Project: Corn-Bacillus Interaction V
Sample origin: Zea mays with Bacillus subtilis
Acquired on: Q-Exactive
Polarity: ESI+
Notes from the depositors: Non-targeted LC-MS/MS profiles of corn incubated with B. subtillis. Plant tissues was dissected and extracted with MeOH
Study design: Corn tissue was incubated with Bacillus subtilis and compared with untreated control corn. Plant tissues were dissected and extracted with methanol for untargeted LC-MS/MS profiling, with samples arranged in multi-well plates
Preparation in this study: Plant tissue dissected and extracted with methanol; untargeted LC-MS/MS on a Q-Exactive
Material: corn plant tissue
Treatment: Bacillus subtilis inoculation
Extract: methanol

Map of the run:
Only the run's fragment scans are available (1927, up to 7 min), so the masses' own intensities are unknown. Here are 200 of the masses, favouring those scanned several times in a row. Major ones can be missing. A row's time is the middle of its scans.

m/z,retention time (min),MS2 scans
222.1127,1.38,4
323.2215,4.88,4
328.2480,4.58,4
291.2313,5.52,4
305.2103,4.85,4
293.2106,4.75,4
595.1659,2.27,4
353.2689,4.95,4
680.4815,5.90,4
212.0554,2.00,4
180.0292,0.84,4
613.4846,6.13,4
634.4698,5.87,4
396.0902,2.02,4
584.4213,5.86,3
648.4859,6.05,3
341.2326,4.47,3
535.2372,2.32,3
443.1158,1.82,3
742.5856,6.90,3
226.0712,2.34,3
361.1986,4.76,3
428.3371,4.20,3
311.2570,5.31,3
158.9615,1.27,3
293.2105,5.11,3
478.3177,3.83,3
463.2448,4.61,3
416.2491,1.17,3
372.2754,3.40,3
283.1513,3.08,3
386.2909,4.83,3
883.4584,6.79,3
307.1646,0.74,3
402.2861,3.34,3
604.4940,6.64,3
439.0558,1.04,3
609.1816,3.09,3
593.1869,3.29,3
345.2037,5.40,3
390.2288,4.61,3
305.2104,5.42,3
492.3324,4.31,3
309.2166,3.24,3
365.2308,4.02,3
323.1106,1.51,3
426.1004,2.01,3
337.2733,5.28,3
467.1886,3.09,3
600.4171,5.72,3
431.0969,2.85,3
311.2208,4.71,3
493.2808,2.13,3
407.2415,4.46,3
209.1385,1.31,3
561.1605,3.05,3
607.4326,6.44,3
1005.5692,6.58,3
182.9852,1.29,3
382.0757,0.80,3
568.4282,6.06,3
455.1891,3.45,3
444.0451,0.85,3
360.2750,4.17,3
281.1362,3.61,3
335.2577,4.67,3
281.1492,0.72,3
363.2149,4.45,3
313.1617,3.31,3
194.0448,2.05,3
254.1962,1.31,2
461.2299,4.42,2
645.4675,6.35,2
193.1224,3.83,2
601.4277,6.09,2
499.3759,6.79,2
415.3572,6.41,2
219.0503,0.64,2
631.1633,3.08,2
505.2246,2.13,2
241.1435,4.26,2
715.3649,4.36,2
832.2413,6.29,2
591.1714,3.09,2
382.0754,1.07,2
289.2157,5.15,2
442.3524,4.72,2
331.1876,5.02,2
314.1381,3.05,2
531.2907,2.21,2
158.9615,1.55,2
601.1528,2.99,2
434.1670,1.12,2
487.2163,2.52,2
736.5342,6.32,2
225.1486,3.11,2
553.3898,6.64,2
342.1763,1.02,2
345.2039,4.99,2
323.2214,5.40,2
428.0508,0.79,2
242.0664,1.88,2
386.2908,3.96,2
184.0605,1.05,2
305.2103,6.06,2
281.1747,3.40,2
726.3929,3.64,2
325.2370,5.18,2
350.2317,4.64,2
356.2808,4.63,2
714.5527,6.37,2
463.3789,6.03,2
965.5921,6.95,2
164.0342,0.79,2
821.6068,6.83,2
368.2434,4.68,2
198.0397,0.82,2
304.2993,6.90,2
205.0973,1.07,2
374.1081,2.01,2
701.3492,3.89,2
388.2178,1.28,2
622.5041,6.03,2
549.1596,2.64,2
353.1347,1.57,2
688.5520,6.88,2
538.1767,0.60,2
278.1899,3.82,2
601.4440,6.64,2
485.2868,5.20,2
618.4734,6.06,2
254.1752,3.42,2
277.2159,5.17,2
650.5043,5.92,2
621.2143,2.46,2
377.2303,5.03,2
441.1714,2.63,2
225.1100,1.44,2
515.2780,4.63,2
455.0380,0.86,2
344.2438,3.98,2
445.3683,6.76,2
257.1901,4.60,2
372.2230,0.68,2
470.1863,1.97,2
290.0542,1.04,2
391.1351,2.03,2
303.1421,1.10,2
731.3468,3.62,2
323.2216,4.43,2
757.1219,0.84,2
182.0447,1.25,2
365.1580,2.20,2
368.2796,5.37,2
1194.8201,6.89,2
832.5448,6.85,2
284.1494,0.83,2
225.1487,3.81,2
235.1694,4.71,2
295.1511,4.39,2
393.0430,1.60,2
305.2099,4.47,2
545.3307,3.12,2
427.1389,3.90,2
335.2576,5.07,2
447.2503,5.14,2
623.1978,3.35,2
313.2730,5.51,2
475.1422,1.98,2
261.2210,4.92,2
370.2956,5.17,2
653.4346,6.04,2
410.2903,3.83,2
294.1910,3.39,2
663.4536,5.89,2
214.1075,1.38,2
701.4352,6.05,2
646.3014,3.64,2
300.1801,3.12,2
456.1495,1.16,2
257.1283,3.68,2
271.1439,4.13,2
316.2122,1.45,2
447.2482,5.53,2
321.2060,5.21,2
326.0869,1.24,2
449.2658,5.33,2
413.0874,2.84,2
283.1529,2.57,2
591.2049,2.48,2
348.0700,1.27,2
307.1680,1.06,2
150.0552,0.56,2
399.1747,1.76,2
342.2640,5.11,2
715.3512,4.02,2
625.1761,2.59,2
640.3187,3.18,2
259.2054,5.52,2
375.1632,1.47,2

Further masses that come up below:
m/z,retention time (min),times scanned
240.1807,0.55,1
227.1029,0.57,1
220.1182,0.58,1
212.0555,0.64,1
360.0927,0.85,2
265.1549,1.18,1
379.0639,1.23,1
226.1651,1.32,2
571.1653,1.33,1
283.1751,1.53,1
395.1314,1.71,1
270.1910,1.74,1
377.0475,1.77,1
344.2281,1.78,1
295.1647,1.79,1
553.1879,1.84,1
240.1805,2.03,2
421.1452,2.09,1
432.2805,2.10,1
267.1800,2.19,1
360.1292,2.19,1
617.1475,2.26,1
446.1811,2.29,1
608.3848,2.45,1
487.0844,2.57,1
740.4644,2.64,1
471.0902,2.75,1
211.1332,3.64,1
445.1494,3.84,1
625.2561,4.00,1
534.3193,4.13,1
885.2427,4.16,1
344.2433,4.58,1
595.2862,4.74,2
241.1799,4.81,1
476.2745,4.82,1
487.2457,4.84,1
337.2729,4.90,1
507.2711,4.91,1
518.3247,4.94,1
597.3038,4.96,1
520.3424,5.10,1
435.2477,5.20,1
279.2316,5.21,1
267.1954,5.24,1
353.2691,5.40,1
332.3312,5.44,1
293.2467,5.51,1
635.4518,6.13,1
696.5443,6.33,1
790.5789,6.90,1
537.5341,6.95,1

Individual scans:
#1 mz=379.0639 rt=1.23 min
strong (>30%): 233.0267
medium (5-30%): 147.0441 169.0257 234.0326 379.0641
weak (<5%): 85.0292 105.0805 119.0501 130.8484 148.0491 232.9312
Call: Tentatively Coumaroyl + C6H9O8, O=C(C=Cc1ccc(O)cc1)OC(C(=O)O)C(O)C(O)C(O)C(=O)O (C15H16O10, [M+Na]+). (p = 0.65).
Structure candidates for C15H16O10 [M+Na]+, most likely first:
65% Coumaroyl + C6H9O8, O=C(C=Cc1ccc(O)cc1)OC(C(=O)O)C(O)C(O)C(O)C(=O)O
35% other
Peaks:
147.0441: C9H7O2+
169.0257: C9H6NaO2+
233.0267: C6H10NaO8+ (C9H6O2 lost)
379.0641: precursor

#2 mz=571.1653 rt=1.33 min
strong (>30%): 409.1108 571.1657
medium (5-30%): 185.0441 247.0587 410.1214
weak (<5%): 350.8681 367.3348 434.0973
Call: [M+Na]+ of C23H32O15; probably Sibiricose A6, COc1cc(C=CC(=O)OC2C(O)C(CO)OC2(CO)OC2OC(CO)C(O)C(O)C2O)cc(OC)c1O or a near isomer. (p = 0.88).
Peaks:
185.0441: C8H9O5+
247.0587: C11H12NaO5+
409.1108: C17H22NaO10+ (C6H10O5 lost)
410.1214: C19H22O10+•
571.1657: precursor

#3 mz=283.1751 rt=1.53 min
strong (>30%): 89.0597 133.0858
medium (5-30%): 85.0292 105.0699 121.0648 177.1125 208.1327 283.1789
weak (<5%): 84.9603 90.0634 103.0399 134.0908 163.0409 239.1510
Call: Tentative: Hexaethylene glycol (C12H26O7, [M+H]+), OCCOCCOCCOCCOCCOCCO, or a close isomer.
Peaks:
89.0597: C4H9O2+ (C8H18O5 lost)
177.1125: C8H17O4+ (C4H10O3 lost)

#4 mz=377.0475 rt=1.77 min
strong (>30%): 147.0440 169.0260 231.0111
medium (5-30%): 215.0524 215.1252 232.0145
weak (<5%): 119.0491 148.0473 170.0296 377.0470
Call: Tentatively O=C(O)CC(O)(C(=O)O)C(OC(=O)C=Cc1ccc(O)cc1)C(=O)O (C15H14O10, [M+Na]+). (p = 0.61).
Structure candidates for C15H14O10 [M+Na]+, most likely first:
61% O=C(O)CC(O)(C(=O)O)C(OC(=O)C=Cc1ccc(O)cc1)C(=O)O
39% other
Peaks:
119.0491: C8H7O+
147.0440: C9H7O2+
169.0260: C9H6NaO2+
231.0111: C6H8NaO8+ (C9H6O2 lost)
377.0470: precursor

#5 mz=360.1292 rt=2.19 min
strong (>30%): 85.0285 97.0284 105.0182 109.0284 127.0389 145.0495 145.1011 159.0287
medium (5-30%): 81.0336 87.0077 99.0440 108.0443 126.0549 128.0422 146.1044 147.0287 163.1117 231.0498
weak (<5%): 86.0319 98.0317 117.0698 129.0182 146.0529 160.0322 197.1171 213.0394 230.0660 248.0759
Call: [M+NH4]+ of C15H18O9; probably O=C(O)CC(=O)OCC1OC(Oc2ccccc2)C(O)C(O)C1O or a near isomer. (p = 0.72).
Peaks:
81.0336: C5H5O+
85.0285: C4H5O2+
87.0077: C3H3O3+
97.0284: C5H5O2+
99.0440: C5H7O2+
105.0182: C3H5O4+
109.0284: C6H5O2+
117.0698: C9H9+
127.0389: C6H7O3+
129.0182: C5H5O4+
145.0495: C6H9O4+
145.1011: C11H13+
147.0287: C5H7O5+
159.0287: C6H7O5+
163.1117: C11H15O+ (C4H7NO8 lost)
213.0394: C9H9O6+ (C6H13NO3 lost)
231.0498: C9H11O7+ (C6H11NO2 lost)

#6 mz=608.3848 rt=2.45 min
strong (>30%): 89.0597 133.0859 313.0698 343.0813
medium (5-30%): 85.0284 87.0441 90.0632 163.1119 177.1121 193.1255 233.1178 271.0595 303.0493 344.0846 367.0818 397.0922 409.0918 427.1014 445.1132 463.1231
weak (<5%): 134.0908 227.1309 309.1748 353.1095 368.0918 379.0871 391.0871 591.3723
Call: Likely HO-PEG13-OH, OCCOCCOCCOCCOCCOCCOCCOCCOCCOCCOCCOCCOCCO (C26H54O14, [M+NH4]+). (p = 0.85).
Structure candidates for C26H54O14 [M+NH4]+, most likely first:
85% HO-PEG13-OH, OCCOCCOCCOCCOCCOCCOCCOCCOCCOCCOCCOCCOCCO
15% other
Peaks:
85.0284: C4H5O2+
87.0441: C4H7O2+
89.0597: C4H9O2+ (*CCOCCO)
163.1119: C11H15O+
177.1121: C8H17O4+ (*CCOCCOCCOCCO)
233.1178: C14H17O3+

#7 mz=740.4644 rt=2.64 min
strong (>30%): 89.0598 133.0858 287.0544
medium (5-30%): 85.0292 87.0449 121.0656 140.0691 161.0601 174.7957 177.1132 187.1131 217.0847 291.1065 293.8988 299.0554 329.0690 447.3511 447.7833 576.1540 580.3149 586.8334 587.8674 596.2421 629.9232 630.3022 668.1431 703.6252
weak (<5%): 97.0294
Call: [M+NH4]+ of C32H66O17: HO-PEG16-OH, OCCOCCOCCOCCOCCOCCOCCOCCOCCOCCOCCOCCOCCOCCOCCOCCO. (p = 0.94).
Structure candidates for C32H66O17 [M+NH4]+, most likely first:
94% HO-PEG16-OH, OCCOCCOCCOCCOCCOCCOCCOCCOCCOCCOCCOCCOCCOCCOCCOCCO
6% other
Peaks:
85.0292: C4H5O2+
87.0449: C4H7O2+
89.0598: C4H9O2+ (*CCOCCO)
121.0656: C8H9O+
161.0601: C10H9O2+
177.1132: C8H17O4+ (*CCOCCOCCOCCO)
217.0847: C13H13O3+
287.0544: C15H11O6+
291.1065: C12H19O8+
299.0554: C16H11O6+
580.3149: C23H50NO15+ (C9H20O2 lost)

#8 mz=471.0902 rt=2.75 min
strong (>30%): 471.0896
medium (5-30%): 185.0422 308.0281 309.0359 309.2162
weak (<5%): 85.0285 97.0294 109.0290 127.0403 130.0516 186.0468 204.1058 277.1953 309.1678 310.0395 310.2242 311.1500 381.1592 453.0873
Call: [M+Na]+ of C21H20O11; probably Kaempferol-3-O-glucoside, O=c1c(OC2OC(CO)C(O)C(O)C2O)c(-c2ccc(O)cc2)oc2cc(O)cc(O)c12 or a near isomer. (p = 0.79).
Peaks:
85.0285: C4H5O2+
185.0422: C6H10NaO5+
308.0281: C15H9NaO6+•
309.0359: C15H10NaO6+ (C6H10O5 lost)
471.0896: precursor

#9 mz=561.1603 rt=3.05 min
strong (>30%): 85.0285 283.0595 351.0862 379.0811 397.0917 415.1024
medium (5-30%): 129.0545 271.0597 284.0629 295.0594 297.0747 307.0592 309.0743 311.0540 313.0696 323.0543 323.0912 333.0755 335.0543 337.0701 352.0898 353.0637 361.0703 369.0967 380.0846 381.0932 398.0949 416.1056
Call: cassiaoccidentalin A, CC1OC(c2c(O)cc3oc(-c4ccc(O)cc4)cc(=O)c3c2O)C(OC2OC(C)C(O)C(O)C2O)C(=O)C1O or a close isomer (C27H28O13, [M+H]+). (p = 0.92).
Structure candidates for C27H28O13 [M+H]+, most likely first:
17% cassiaoccidentalin A, CC1OC(c2c(O)cc3oc(-c4ccc(O)cc4)cc(=O)c3c2O)C(OC2OC(C)C(O)C(O)C2O)C(=O)C1O
4% CC1OC(c2c(O)cc(O)c3c(=O)cc(-c4ccc(O)cc4)oc23)C(OC2OC(C)C(O)C(O)C2O)C(=O)C1O
79% other
Peaks:
85.0285: C4H5O2+
129.0545: C6H9O3+
271.0597: C15H11O5+
283.0595: C16H11O5+
295.0594: C17H11O5+
297.0747: C17H13O5+
307.0592: C18H11O5+
309.0743: C18H13O5+
311.0540: C17H11O6+
313.0696: C17H13O6+
323.0543: C18H11O6+
323.0912: C19H15O5+
333.0755: C20H13O5+
335.0543: C19H11O6+
337.0701: C19H13O6+
351.0862: C20H15O6+
353.0637: C19H13O7+
369.0967: C20H17O7+ (C7H12O6 lost)
379.0811: C21H15O7+ (C6H14O6 lost)
397.0917: C21H17O8+ (C6H12O5 lost)
415.1024: C21H19O9+ (C6H10O4 lost)

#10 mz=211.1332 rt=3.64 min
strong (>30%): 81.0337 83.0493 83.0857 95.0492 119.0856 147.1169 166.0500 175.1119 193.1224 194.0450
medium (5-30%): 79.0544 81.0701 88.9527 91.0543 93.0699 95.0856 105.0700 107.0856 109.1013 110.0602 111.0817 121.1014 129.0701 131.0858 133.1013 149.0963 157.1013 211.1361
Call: Tentatively 2-furan-octanoic acid, O=C(O)CCCCCCCc1ccco1 (C12H18O3, [M+H]+). (p = 0.52).
Structure candidates for C12H18O3 [M+H]+, most likely first:
52% 2-furan-octanoic acid, O=C(O)CCCCCCCc1ccco1
48% other
Peaks:
79.0544: C6H7+ (C6H12O3 lost)
81.0337: C5H5O+ (C7H14O2 lost)
81.0701: C6H9+ (C6H10O3 lost)
83.0493: C5H7O+ (C7H12O2 lost)
83.0857: C6H11+ (C6H8O3 lost)
91.0543: C7H7+ (C5H12O3 lost)
93.0699: C7H9+ (C5H10O3 lost)
95.0492: C6H7O+ (C6H12O2 lost)
95.0856: C7H11+ (C5H8O3 lost)
105.0700: C8H9+ (C4H10O3 lost)
107.0856: C8H11+ (C4H8O3 lost)
109.1013: C8H13+ (C4H6O3 lost)
119.0856: C9H11+ (C3H8O3 lost)
129.0701: C10H9+
131.0858: C10H11+
147.1169: C11H15+ (CH2O2 + H2O lost)
149.0963: C10H13O+ (C2H6O2 lost)
157.1013: C12H13+ (3 H2O lost)
175.1119: C12H15O+ (2 H2O lost)
193.1224: C12H17O2+ (H2O lost)

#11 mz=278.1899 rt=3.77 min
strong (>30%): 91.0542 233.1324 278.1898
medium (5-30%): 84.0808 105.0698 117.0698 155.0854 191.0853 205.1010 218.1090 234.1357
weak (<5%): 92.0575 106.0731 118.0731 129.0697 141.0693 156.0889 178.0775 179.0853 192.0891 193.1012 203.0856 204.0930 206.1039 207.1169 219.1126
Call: [M+H]+ of Amitriptyline (C20H23N); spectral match. CN(C)CCC=C1c2ccccc2CCc2ccccc21.
Peaks:
84.0808: C5H10N+ (C15H14 lost)
91.0542: C7H7+ benzyl/tropylium
105.0698: C8H9+ (C12H15N lost)
117.0698: C9H9+ (C11H15N lost)
129.0697: C10H9+ (C10H15N lost)
141.0693: C11H9+ (C9H15N lost)
155.0854: C12H11+ (C8H13N lost)
179.0853: C14H11+ (C6H13N lost)
191.0853: C15H11+ (C5H13N lost)
193.1012: C15H13+ (C5H11N lost)
205.1010: C16H13+ (*C=C1c2ccccc2CCc2ccccc21)
207.1169: C16H15+ (*C=C1c2ccccc2CCc2ccccc21)
218.1090: C17H14+•
233.1324: C18H17+ (C2H7N lost)
278.1898: precursor

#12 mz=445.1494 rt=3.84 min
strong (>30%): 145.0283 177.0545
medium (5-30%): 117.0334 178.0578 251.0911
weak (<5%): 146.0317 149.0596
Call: Tentatively Diferuloyl glycerol, COc1cc(C=CC(=O)OCC(O)COC(=O)C=Cc2ccc(O)c(OC)c2)ccc1O (C23H24O9, [M+H]+). (p = 0.61).
Structure candidates for C23H24O9 [M+H]+, most likely first:
61% Diferuloyl glycerol, COc1cc(C=CC(=O)OCC(O)COC(=O)C=Cc2ccc(O)c(OC)c2)ccc1O
26% 1,2-diferuloyl-glycerol, COc1cc(C=CC(=O)OCC(CO)OC(=O)C=Cc2ccc(O)c(OC)c2)ccc1O
13% other
Peaks:
117.0334: C8H5O+
145.0283: C9H5O2+
177.0545: C10H9O3+
251.0911: C13H15O5+ (C10H10O4 lost)

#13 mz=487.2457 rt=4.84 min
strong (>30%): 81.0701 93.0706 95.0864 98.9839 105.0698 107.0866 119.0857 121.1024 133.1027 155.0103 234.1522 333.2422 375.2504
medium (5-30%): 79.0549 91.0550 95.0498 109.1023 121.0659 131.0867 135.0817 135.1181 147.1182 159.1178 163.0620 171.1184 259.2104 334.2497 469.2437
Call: Tentatively the lipid LPG 18:4 (C24H41O9P, [M+H-H2O]+). (p = 0.68).
Peaks:
79.0549: C6H7+
81.0701: C6H9+
91.0550: C7H7+
93.0706: C7H9+
95.0498: C6H7O+
95.0864: C7H11+
98.9839: H4O4P+
105.0698: C8H9+
119.0857: C9H11+
155.0103: C3H8O5P+
159.1178: C12H15+
333.2422: C21H33O3+ (C3H7O5P lost)
334.2497: C21H34O3+•

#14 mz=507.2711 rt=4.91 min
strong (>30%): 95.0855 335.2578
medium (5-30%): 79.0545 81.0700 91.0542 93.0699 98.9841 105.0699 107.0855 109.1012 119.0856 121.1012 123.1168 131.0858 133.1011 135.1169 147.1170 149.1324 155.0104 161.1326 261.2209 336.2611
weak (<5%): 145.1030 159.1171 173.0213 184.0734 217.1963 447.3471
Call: Probably LPG 18:3, C24H43O9P, as [M+H]+. (p = 0.88).
Peaks:
79.0545: C6H7+
81.0700: C6H9+
91.0542: C7H7+
93.0699: C7H9+
95.0855: C7H11+
98.9841: H4O4P+
105.0699: C8H9+
107.0855: C8H11+
109.1012: C8H13+
119.0856: C9H11+
123.1168: C9H15+
131.0858: C10H11+
135.1169: C10H15+
147.1170: C11H15+
149.1324: C11H17+
155.0104: C3H8O5P+
159.1171: C12H15+
161.1326: C12H17+
173.0213: C3H10O6P+
261.2209: C18H29O+
335.2578: C21H35O3+ (C3H9O6P lost)

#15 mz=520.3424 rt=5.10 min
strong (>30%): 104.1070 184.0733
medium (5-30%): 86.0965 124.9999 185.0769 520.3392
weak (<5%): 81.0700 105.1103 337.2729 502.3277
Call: Lipid: LPC 18:2 (C26H50NO7P, [M+H]+).
Peaks:
86.0965: C5H12N+
104.1070: C5H14NO+
124.9999: C2H6O4P+
184.0733: C5H15NO4P+
520.3392: precursor

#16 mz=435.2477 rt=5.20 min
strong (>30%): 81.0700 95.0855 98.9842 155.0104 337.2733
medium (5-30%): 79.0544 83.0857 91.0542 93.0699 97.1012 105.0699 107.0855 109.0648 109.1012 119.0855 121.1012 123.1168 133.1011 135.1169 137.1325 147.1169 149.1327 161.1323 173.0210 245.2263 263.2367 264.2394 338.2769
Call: Tentatively the lipid LPA 18:2 (C21H39O7P, [M+H]+). (p = 0.57).
Peaks:
79.0544: C6H7+
81.0700: C6H9+
83.0857: C6H11+
91.0542: C7H7+
93.0699: C7H9+
95.0855: C7H11+
97.1012: C7H13+
98.9842: H4O4P+
105.0699: C8H9+
107.0855: C8H11+
109.0648: C7H9O+
109.1012: C8H13+
119.0855: C9H11+
123.1168: C9H15+
135.1169: C10H15+
137.1325: C10H17+
147.1169: C11H15+
149.1327: C11H17+
155.0104: C3H8O5P+
161.1323: C12H17+
173.0210: C3H10O6P+
245.2263: C18H29+
263.2367: C18H31O+ (C3H9O6P lost)
337.2733: C21H37O3+ (H3PO4 lost)

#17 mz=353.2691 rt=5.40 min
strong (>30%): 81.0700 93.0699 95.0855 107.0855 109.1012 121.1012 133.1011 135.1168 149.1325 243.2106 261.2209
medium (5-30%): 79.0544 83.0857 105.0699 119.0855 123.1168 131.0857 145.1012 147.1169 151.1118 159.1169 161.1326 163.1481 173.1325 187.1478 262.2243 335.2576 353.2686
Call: Tentatively the lipid MG 18:3 (C21H36O4, [M+H]+). (p = 0.56).
Peaks:
79.0544: C6H7+
81.0700: C6H9+
83.0857: C6H11+
93.0699: C7H9+
95.0855: C7H11+
105.0699: C8H9+
107.0855: C8H11+
109.1012: C8H13+
119.0855: C9H11+
123.1168: C9H15+
131.0857: C10H11+
135.1168: C10H15+
145.1012: C11H13+
147.1169: C11H15+
149.1325: C11H17+
151.1118: C10H15O+
159.1169: C12H15+
161.1326: C12H17+ (C9H20O4 lost)
163.1481: C12H19+ (C9H18O4 lost)
173.1325: C13H17+
187.1478: C14H19+
243.2106: C18H27+
261.2209: C18H29O+ (C3H8O3 lost)
335.2576: C21H35O3+ (H2O lost)
353.2686: precursor

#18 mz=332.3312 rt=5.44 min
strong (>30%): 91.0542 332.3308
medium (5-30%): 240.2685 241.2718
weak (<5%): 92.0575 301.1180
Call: Benzyl-dimethyl-tetradecylammonium, CCCCCCCCCCCCCC[N+](C)(C)Cc1ccccc1 or a close isomer (C23H42N, [M]+). (p = 0.95).
Peaks:
91.0542: C7H7+
240.2685: C16H34N+ (C7H8 lost)
332.3308: precursor

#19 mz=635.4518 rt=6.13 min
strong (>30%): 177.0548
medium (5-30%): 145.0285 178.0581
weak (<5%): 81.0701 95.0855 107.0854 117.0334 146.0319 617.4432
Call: Tentatively COc1cc(C=CC(=O)OCCCCCCCCCCCCCCCCCCCCCCCC(=O)OCC(O)CO)ccc1O or a related isomer (C37H62O8, [M+H]+). (p = 0.52). Class: Cinnamic acids and derivatives.
Structure candidates for C37H62O8 [M+H]+, most likely first:
24% COc1cc(C=CC(=O)OCCCCCCCCCCCCCCCCCCCCCCCC(=O)OCC(O)CO)ccc1O
3% COc1cc(C=CC(=O)OCC(O)COC(=O)CCCCCCCCCCCCCCCCCCCCCCCO)ccc1O (in silico)
73% other
Peaks:
145.0285: C9H5O2+
177.0548: C10H9O3+

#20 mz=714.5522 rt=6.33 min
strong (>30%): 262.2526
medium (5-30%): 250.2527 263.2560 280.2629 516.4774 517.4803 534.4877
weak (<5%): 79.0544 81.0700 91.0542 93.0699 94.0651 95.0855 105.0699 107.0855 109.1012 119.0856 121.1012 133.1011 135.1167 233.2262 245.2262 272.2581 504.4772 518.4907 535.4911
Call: Tentatively the lipid HexCer 34:2;O3 (C40H75NO9, [M+H]+). (p = 0.52).
Peaks:
94.0651: C6H8N+
250.2527: C17H32N+
262.2526: C18H32N+
272.2581: C16H34NO2+
280.2629: C18H34NO+
516.4774: C34H62NO2+ (C6H14O7 lost)
534.4877: C34H64NO3+ (C6H12O6 lost)

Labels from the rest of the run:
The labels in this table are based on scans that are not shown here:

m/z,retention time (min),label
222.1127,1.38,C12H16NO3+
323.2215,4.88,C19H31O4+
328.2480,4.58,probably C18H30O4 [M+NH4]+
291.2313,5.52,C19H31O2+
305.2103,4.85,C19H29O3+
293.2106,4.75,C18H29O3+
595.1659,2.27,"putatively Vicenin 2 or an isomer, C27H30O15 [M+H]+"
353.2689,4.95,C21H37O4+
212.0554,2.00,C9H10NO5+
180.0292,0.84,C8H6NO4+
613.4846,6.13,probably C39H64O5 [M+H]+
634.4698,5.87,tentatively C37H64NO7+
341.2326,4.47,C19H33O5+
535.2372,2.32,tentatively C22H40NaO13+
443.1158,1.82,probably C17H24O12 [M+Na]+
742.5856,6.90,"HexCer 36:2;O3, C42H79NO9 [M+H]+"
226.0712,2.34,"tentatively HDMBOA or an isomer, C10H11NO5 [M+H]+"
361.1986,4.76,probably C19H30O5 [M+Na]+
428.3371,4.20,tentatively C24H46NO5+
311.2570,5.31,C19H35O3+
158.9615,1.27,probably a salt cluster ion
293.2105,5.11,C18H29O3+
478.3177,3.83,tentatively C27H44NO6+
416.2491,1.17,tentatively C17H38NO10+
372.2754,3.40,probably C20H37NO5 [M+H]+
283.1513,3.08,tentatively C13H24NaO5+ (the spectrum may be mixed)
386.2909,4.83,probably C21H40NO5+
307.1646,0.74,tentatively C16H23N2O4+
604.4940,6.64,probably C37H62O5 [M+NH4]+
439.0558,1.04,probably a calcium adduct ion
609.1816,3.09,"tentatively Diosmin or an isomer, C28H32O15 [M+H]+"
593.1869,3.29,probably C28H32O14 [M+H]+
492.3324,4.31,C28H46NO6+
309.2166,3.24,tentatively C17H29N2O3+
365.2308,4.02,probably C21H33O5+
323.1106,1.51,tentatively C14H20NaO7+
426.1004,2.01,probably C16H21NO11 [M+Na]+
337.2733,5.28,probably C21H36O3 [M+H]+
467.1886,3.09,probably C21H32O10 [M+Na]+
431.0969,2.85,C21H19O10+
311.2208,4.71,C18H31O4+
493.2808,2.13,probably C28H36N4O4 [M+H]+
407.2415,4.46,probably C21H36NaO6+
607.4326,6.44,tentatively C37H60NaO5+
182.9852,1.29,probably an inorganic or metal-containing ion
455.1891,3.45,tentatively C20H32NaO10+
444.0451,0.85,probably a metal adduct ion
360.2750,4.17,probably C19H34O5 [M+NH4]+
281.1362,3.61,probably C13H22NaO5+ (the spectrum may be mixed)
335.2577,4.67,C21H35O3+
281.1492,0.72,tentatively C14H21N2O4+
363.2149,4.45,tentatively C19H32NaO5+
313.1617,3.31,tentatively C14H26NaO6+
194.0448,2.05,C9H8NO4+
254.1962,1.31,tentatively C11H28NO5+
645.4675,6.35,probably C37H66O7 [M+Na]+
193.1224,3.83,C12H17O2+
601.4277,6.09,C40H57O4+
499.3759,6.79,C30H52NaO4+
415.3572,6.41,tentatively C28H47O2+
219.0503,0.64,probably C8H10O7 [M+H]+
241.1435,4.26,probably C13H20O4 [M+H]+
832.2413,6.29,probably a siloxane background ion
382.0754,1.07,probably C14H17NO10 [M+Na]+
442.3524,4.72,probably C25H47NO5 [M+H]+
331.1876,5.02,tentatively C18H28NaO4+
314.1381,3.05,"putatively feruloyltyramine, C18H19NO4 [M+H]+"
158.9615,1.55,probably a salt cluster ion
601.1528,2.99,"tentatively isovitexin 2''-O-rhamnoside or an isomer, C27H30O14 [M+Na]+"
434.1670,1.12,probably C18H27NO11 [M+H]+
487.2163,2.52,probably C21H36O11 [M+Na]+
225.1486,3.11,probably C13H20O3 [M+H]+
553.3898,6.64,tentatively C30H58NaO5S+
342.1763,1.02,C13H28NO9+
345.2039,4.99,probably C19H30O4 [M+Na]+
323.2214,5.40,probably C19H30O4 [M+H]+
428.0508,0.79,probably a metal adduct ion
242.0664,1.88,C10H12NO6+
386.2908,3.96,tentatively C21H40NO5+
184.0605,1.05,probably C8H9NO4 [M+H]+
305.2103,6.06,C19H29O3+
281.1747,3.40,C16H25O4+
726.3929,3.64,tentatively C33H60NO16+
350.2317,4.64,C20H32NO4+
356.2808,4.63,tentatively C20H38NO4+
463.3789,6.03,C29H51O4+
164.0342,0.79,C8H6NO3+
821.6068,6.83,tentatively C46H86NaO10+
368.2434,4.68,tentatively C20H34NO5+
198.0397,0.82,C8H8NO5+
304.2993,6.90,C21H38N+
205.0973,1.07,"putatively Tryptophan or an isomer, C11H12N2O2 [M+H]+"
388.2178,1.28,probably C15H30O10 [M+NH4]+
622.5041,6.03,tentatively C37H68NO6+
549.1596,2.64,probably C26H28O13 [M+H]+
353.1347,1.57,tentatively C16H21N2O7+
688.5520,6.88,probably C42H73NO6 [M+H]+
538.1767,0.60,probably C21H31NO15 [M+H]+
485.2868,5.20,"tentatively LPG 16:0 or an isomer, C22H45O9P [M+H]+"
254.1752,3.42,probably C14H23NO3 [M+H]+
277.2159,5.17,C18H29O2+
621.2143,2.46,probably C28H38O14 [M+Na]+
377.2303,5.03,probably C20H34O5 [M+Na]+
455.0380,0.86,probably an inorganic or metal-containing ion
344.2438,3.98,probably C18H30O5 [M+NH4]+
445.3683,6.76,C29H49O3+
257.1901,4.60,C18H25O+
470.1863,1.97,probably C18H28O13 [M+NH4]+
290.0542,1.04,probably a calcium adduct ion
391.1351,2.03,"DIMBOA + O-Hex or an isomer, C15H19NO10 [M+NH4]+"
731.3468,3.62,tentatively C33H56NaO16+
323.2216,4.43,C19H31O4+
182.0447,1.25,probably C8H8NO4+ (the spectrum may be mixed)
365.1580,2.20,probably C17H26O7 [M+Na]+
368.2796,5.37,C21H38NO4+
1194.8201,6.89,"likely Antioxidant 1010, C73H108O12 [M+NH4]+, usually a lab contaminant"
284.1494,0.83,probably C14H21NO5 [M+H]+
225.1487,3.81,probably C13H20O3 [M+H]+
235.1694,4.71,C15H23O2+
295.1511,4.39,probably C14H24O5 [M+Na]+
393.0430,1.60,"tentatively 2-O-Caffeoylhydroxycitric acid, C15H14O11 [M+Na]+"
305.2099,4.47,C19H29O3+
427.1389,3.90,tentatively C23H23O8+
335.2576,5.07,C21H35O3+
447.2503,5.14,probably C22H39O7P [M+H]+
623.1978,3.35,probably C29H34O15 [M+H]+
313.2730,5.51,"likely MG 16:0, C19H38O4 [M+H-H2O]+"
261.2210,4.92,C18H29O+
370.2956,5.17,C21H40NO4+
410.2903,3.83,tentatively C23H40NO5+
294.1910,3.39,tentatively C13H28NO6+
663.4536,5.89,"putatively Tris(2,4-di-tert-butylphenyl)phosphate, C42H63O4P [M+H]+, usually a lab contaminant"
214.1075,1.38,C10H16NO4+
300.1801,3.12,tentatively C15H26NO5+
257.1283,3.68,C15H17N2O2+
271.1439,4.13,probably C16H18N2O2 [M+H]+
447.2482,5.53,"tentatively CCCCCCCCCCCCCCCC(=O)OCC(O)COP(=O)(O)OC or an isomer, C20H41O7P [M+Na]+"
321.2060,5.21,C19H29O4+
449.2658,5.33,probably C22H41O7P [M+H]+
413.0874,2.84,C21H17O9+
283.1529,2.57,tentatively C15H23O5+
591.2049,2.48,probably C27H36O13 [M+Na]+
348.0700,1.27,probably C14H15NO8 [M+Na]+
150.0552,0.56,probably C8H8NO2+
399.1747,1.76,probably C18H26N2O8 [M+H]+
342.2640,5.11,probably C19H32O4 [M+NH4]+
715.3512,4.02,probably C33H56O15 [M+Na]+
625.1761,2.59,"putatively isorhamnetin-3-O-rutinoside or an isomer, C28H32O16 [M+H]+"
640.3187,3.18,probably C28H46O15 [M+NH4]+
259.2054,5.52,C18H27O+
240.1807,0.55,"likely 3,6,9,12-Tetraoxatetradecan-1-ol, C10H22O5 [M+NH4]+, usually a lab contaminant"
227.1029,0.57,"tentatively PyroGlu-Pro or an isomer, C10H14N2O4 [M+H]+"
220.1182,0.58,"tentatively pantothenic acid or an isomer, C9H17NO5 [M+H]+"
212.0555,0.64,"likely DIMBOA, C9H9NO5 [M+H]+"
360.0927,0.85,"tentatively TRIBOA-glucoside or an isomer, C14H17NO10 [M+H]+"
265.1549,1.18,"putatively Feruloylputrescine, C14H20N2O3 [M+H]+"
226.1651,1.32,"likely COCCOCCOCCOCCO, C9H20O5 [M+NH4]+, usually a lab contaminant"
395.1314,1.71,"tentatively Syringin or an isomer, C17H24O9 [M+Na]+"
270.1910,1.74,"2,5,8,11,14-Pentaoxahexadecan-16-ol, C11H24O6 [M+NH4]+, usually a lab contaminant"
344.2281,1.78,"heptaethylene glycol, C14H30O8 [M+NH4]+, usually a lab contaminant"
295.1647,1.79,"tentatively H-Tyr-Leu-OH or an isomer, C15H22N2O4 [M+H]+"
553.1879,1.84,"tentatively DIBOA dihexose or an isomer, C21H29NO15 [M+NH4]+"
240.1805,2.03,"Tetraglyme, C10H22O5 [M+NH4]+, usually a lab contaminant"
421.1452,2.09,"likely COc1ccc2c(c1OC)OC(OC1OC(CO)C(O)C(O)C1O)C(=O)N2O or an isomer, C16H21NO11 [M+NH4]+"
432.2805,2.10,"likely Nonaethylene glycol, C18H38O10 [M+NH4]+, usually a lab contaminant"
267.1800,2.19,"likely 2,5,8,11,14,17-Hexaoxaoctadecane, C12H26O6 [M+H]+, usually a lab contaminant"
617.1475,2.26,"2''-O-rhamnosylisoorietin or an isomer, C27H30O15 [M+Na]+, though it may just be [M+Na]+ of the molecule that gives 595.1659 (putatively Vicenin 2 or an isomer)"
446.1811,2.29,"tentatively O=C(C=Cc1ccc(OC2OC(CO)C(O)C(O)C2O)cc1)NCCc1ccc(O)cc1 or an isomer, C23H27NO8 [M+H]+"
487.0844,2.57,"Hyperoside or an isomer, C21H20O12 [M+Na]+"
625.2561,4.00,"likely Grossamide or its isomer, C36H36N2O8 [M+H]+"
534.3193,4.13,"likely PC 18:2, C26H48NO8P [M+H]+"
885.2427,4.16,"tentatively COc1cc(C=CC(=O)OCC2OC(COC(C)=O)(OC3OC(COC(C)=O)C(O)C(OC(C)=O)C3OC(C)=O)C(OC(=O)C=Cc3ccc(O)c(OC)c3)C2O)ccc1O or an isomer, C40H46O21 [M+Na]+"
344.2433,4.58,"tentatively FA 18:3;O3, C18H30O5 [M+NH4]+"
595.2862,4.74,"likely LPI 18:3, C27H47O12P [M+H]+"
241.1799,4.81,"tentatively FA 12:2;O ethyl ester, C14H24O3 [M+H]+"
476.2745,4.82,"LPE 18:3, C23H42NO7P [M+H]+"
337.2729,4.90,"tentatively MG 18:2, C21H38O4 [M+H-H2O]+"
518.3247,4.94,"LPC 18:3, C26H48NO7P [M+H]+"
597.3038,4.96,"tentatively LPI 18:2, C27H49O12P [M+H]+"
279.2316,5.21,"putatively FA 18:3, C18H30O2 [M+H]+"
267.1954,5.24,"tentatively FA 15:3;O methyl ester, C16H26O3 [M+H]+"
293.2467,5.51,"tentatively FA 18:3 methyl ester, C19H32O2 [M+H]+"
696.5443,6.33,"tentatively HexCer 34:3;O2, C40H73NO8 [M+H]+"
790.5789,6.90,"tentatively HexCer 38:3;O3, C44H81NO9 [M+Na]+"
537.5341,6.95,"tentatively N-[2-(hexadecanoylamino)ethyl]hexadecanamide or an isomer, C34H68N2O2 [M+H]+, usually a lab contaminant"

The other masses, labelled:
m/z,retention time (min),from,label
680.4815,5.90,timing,"probably [M+NH4]+ of the molecule that gives 663.4536 (putatively Tris(2,4-di-tert-butylphenyl)phosphate), usually a lab contaminant"
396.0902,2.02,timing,probably [M+Na]+ of the molecule that gives 391.1351 (DIMBOA + O-Hex or an isomer)
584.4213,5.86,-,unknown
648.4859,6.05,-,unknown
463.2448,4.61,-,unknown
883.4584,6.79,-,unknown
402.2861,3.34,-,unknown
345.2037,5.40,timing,probably [M+Na]+ of the molecule that gives 323.2214 (C19H30O4)
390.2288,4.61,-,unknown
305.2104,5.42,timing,probably [M+H-H2O]+ of the molecule that gives 323.2214 (C19H30O4)
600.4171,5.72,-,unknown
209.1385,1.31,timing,"probably [M+H]+ of the molecule that gives 226.1651 (likely COCCOCCOCCOCCO), usually a lab contaminant"
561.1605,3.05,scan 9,"cassiaoccidentalin A or an isomer, C27H28O13 [M+H]+"
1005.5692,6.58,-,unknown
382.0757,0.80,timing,probably [M+Na]+ of the molecule that gives 360.0927 (tentatively TRIBOA-glucoside or an isomer)
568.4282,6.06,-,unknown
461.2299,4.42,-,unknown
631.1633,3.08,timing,probably [M+Na]+ of the molecule that gives 609.1816 (tentatively Diosmin or an isomer)
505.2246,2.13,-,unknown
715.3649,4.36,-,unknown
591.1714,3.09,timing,probably [M+H-H2O]+ of the molecule that gives 609.1816 (tentatively Diosmin or an isomer)
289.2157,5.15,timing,probably [M+H-2H2O]+ of the molecule that gives 342.2640 (C19H32O4)
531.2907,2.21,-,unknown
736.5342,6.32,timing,probably [M+Na]+ of the molecule that gives 714.5527 (tentatively HexCer 34:2;O3)
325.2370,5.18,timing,probably [M+H]+ of the molecule that gives 342.2640 (C19H32O4)
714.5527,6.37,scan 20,"tentatively HexCer 34:2;O3, C40H75NO9 [M+H]+"
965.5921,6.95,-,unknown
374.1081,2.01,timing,probably [M+H]+ of the molecule that gives 391.1351 (DIMBOA + O-Hex or an isomer)
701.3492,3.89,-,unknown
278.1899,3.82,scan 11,"putatively Amitriptyline, C20H23N [M+H]+"
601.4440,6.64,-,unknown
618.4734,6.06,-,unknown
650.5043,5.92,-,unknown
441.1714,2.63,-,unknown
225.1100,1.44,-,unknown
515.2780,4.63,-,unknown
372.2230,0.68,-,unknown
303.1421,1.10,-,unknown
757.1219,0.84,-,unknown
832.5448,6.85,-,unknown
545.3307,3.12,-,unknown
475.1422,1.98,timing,probably [M+Na]+ of the molecule that gives 470.1863 (C18H28O13)
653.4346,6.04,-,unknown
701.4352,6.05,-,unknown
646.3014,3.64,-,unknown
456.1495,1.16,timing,probably [M+Na]+ of the molecule that gives 434.1670 (C18H27NO11)
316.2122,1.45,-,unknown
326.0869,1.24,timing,probably [M+H]+ of the molecule that gives 348.0700 (C14H15NO8)
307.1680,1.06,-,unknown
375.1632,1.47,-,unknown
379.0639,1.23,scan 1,"tentatively Coumaroyl + C6H9O8, C15H16O10 [M+Na]+"
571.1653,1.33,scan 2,"likely Sibiricose A6 or an isomer, C23H32O15 [M+Na]+"
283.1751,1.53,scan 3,"tentatively Hexaethylene glycol or an isomer, C12H26O7 [M+H]+, usually a lab contaminant"
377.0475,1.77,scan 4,"tentatively O=C(O)CC(O)(C(=O)O)C(OC(=O)C=Cc1ccc(O)cc1)C(=O)O, C15H14O10 [M+Na]+"
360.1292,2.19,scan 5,"likely O=C(O)CC(=O)OCC1OC(Oc2ccccc2)C(O)C(O)C1O or an isomer, C15H18O9 [M+NH4]+"
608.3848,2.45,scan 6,"likely HO-PEG13-OH, C26H54O14 [M+NH4]+, usually a lab contaminant"
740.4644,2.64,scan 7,"HO-PEG16-OH, C32H66O17 [M+NH4]+, usually a lab contaminant"
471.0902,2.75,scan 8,"likely Kaempferol-3-O-glucoside or an isomer, C21H20O11 [M+Na]+"
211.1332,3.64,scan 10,"tentatively 2-furan-octanoic acid, C12H18O3 [M+H]+"
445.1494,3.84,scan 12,"tentatively Diferuloyl glycerol, C23H24O9 [M+H]+"
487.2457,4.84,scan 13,"tentatively LPG 18:4, C24H41O9P [M+H-H2O]+"
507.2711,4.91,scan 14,"likely LPG 18:3, C24H43O9P [M+H]+"
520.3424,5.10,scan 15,"LPC 18:2, C26H50NO7P [M+H]+"
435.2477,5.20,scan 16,"tentatively LPA 18:2, C21H39O7P [M+H]+"
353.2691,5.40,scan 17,"tentatively MG 18:3, C21H36O4 [M+H]+"
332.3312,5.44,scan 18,"Benzyl-dimethyl-tetradecylammonium or an isomer, C23H42N [M]+, usually a lab contaminant"
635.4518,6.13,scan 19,"tentatively COc1cc(C=CC(=O)OCCCCCCCCCCCCCCCCCCCCCCCC(=O)OCC(O)CO)ccc1O or an isomer, C37H62O8 [M+H]+"

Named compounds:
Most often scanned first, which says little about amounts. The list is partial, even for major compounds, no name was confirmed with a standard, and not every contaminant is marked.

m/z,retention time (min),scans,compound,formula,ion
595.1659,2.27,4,putatively Vicenin 2 or an isomer,C27H30O15,[M+H]+
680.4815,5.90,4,"putatively Tris(2,4-di-tert-butylphenyl)phosphate, usually a lab contaminant",C42H63O4P,probably [M+NH4]+
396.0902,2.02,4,DIMBOA + O-Hex or an isomer,C15H19NO10,probably [M+Na]+
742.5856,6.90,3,HexCer 36:2;O3,C42H79NO9,[M+H]+
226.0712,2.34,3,tentatively HDMBOA or an isomer,C10H11NO5,[M+H]+
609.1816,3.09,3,tentatively Diosmin or an isomer,C28H32O15,[M+H]+
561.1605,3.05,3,cassiaoccidentalin A or an isomer,C27H28O13,[M+H]+
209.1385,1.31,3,"likely COCCOCCOCCOCCO, usually a lab contaminant",C9H20O5,probably [M+H]+
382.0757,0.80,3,tentatively TRIBOA-glucoside or an isomer,C14H17NO10,probably [M+Na]+
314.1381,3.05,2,putatively feruloyltyramine,C18H19NO4,[M+H]+
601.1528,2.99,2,tentatively isovitexin 2''-O-rhamnoside or an isomer,C27H30O14,[M+Na]+
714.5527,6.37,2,tentatively HexCer 34:2;O3,C40H75NO9,[M+H]+
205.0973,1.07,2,putatively Tryptophan or an isomer,C11H12N2O2,[M+H]+
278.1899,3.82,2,putatively Amitriptyline,C20H23N,[M+H]+
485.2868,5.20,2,tentatively LPG 16:0 or an isomer,C22H45O9P,[M+H]+
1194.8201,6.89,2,"likely Antioxidant 1010, usually a lab contaminant",C73H108O12,[M+NH4]+
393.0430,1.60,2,tentatively 2-O-Caffeoylhydroxycitric acid,C15H14O11,[M+Na]+
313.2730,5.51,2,likely MG 16:0,C19H38O4,[M+H-H2O]+
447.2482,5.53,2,tentatively CCCCCCCCCCCCCCCC(=O)OCC(O)COP(=O)(O)OC or an isomer,C20H41O7P,[M+Na]+
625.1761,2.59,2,putatively isorhamnetin-3-O-rutinoside or an isomer,C28H32O16,[M+H]+
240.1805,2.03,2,"Tetraglyme, usually a lab contaminant",C10H22O5,[M+NH4]+
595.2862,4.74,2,likely LPI 18:3,C27H47O12P,[M+H]+
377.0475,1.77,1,tentatively O=C(O)CC(O)(C(=O)O)C(OC(=O)C=Cc1ccc(O)cc1)C(=O)O,C15H14O10,[M+Na]+
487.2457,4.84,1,tentatively LPG 18:4,C24H41O9P,[M+H-H2O]+
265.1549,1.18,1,putatively Feruloylputrescine,C14H20N2O3,[M+H]+
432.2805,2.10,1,"likely Nonaethylene glycol, usually a lab contaminant",C18H38O10,[M+NH4]+
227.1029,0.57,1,tentatively PyroGlu-Pro or an isomer,C10H14N2O4,[M+H]+
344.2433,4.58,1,tentatively FA 18:3;O3,C18H30O5,[M+NH4]+
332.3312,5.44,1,"Benzyl-dimethyl-tetradecylammonium or an isomer, usually a lab contaminant",C23H42N,[M]+
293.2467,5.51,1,tentatively FA 18:3 methyl ester,C19H32O2,[M+H]+
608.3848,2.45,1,"likely HO-PEG13-OH, usually a lab contaminant",C26H54O14,[M+NH4]+
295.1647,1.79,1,tentatively H-Tyr-Leu-OH or an isomer,C15H22N2O4,[M+H]+
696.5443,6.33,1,tentatively HexCer 34:3;O2,C40H73NO8,[M+H]+
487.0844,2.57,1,Hyperoside or an isomer,C21H20O12,[M+Na]+
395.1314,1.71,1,tentatively Syringin or an isomer,C17H24O9,[M+Na]+
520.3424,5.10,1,LPC 18:2,C26H50NO7P,[M+H]+
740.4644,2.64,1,"HO-PEG16-OH, usually a lab contaminant",C32H66O17,[M+NH4]+
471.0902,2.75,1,likely Kaempferol-3-O-glucoside or an isomer,C21H20O11,[M+Na]+
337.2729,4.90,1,tentatively MG 18:2,C21H38O4,[M+H-H2O]+
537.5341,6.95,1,"tentatively N-[2-(hexadecanoylamino)ethyl]hexadecanamide or an isomer, usually a lab contaminant",C34H68N2O2,[M+H]+
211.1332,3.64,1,tentatively 2-furan-octanoic acid,C12H18O3,[M+H]+
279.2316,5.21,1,putatively FA 18:3,C18H30O2,[M+H]+
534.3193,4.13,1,likely PC 18:2,C26H48NO8P,[M+H]+
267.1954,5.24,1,tentatively FA 15:3;O methyl ester,C16H26O3,[M+H]+
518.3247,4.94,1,LPC 18:3,C26H48NO7P,[M+H]+
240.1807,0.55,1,"likely 3,6,9,12-Tetraoxatetradecan-1-ol, usually a lab contaminant",C10H22O5,[M+NH4]+
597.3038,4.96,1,tentatively LPI 18:2,C27H49O12P,[M+H]+
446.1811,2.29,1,tentatively O=C(C=Cc1ccc(OC2OC(CO)C(O)C(O)C2O)cc1)NCCc1ccc(O)cc1 or an isomer,C23H27NO8,[M+H]+
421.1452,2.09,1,likely COc1ccc2c(c1OC)OC(OC1OC(CO)C(O)C(O)C1O)C(=O)N2O or an isomer,C16H21NO11,[M+NH4]+
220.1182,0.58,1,tentatively pantothenic acid or an isomer,C9H17NO5,[M+H]+
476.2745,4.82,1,LPE 18:3,C23H42NO7P,[M+H]+
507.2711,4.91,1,likely LPG 18:3,C24H43O9P,[M+H]+
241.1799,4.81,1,tentatively FA 12:2;O ethyl ester,C14H24O3,[M+H]+
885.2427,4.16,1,tentatively COc1cc(C=CC(=O)OCC2OC(COC(C)=O)(OC3OC(COC(C)=O)C(O)C(OC(C)=O)C3OC(C)=O)C(OC(=O)C=Cc3ccc(O)c(OC)c3)C2O)ccc1O or an isomer,C40H46O21,[M+Na]+
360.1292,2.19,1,likely O=C(O)CC(=O)OCC1OC(Oc2ccccc2)C(O)C(O)C1O or an isomer,C15H18O9,[M+NH4]+
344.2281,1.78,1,"heptaethylene glycol, usually a lab contaminant",C14H30O8,[M+NH4]+
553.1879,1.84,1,tentatively DIBOA dihexose or an isomer,C21H29NO15,[M+NH4]+
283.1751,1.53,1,"tentatively Hexaethylene glycol or an isomer, usually a lab contaminant",C12H26O7,[M+H]+
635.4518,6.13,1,tentatively COc1cc(C=CC(=O)OCCCCCCCCCCCCCCCCCCCCCCCC(=O)OCC(O)CO)ccc1O or an isomer,C37H62O8,[M+H]+
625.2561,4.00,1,likely Grossamide or its isomer,C36H36N2O8,[M+H]+
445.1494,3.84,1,tentatively Diferuloyl glycerol,C23H24O9,[M+H]+
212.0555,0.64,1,likely DIMBOA,C9H9NO5,[M+H]+
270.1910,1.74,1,"2,5,8,11,14-Pentaoxahexadecan-16-ol, usually a lab contaminant",C11H24O6,[M+NH4]+
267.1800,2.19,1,"likely 2,5,8,11,14,17-Hexaoxaoctadecane, usually a lab contaminant",C12H26O6,[M+H]+
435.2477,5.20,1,tentatively LPA 18:2,C21H39O7P,[M+H]+
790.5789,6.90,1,tentatively HexCer 38:3;O3,C44H81NO9,[M+Na]+
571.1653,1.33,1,likely Sibiricose A6 or an isomer,C23H32O15,[M+Na]+
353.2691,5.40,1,tentatively MG 18:3,C21H36O4,[M+H]+
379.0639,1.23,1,tentatively Coumaroyl + C6H9O8,C15H16O10,[M+Na]+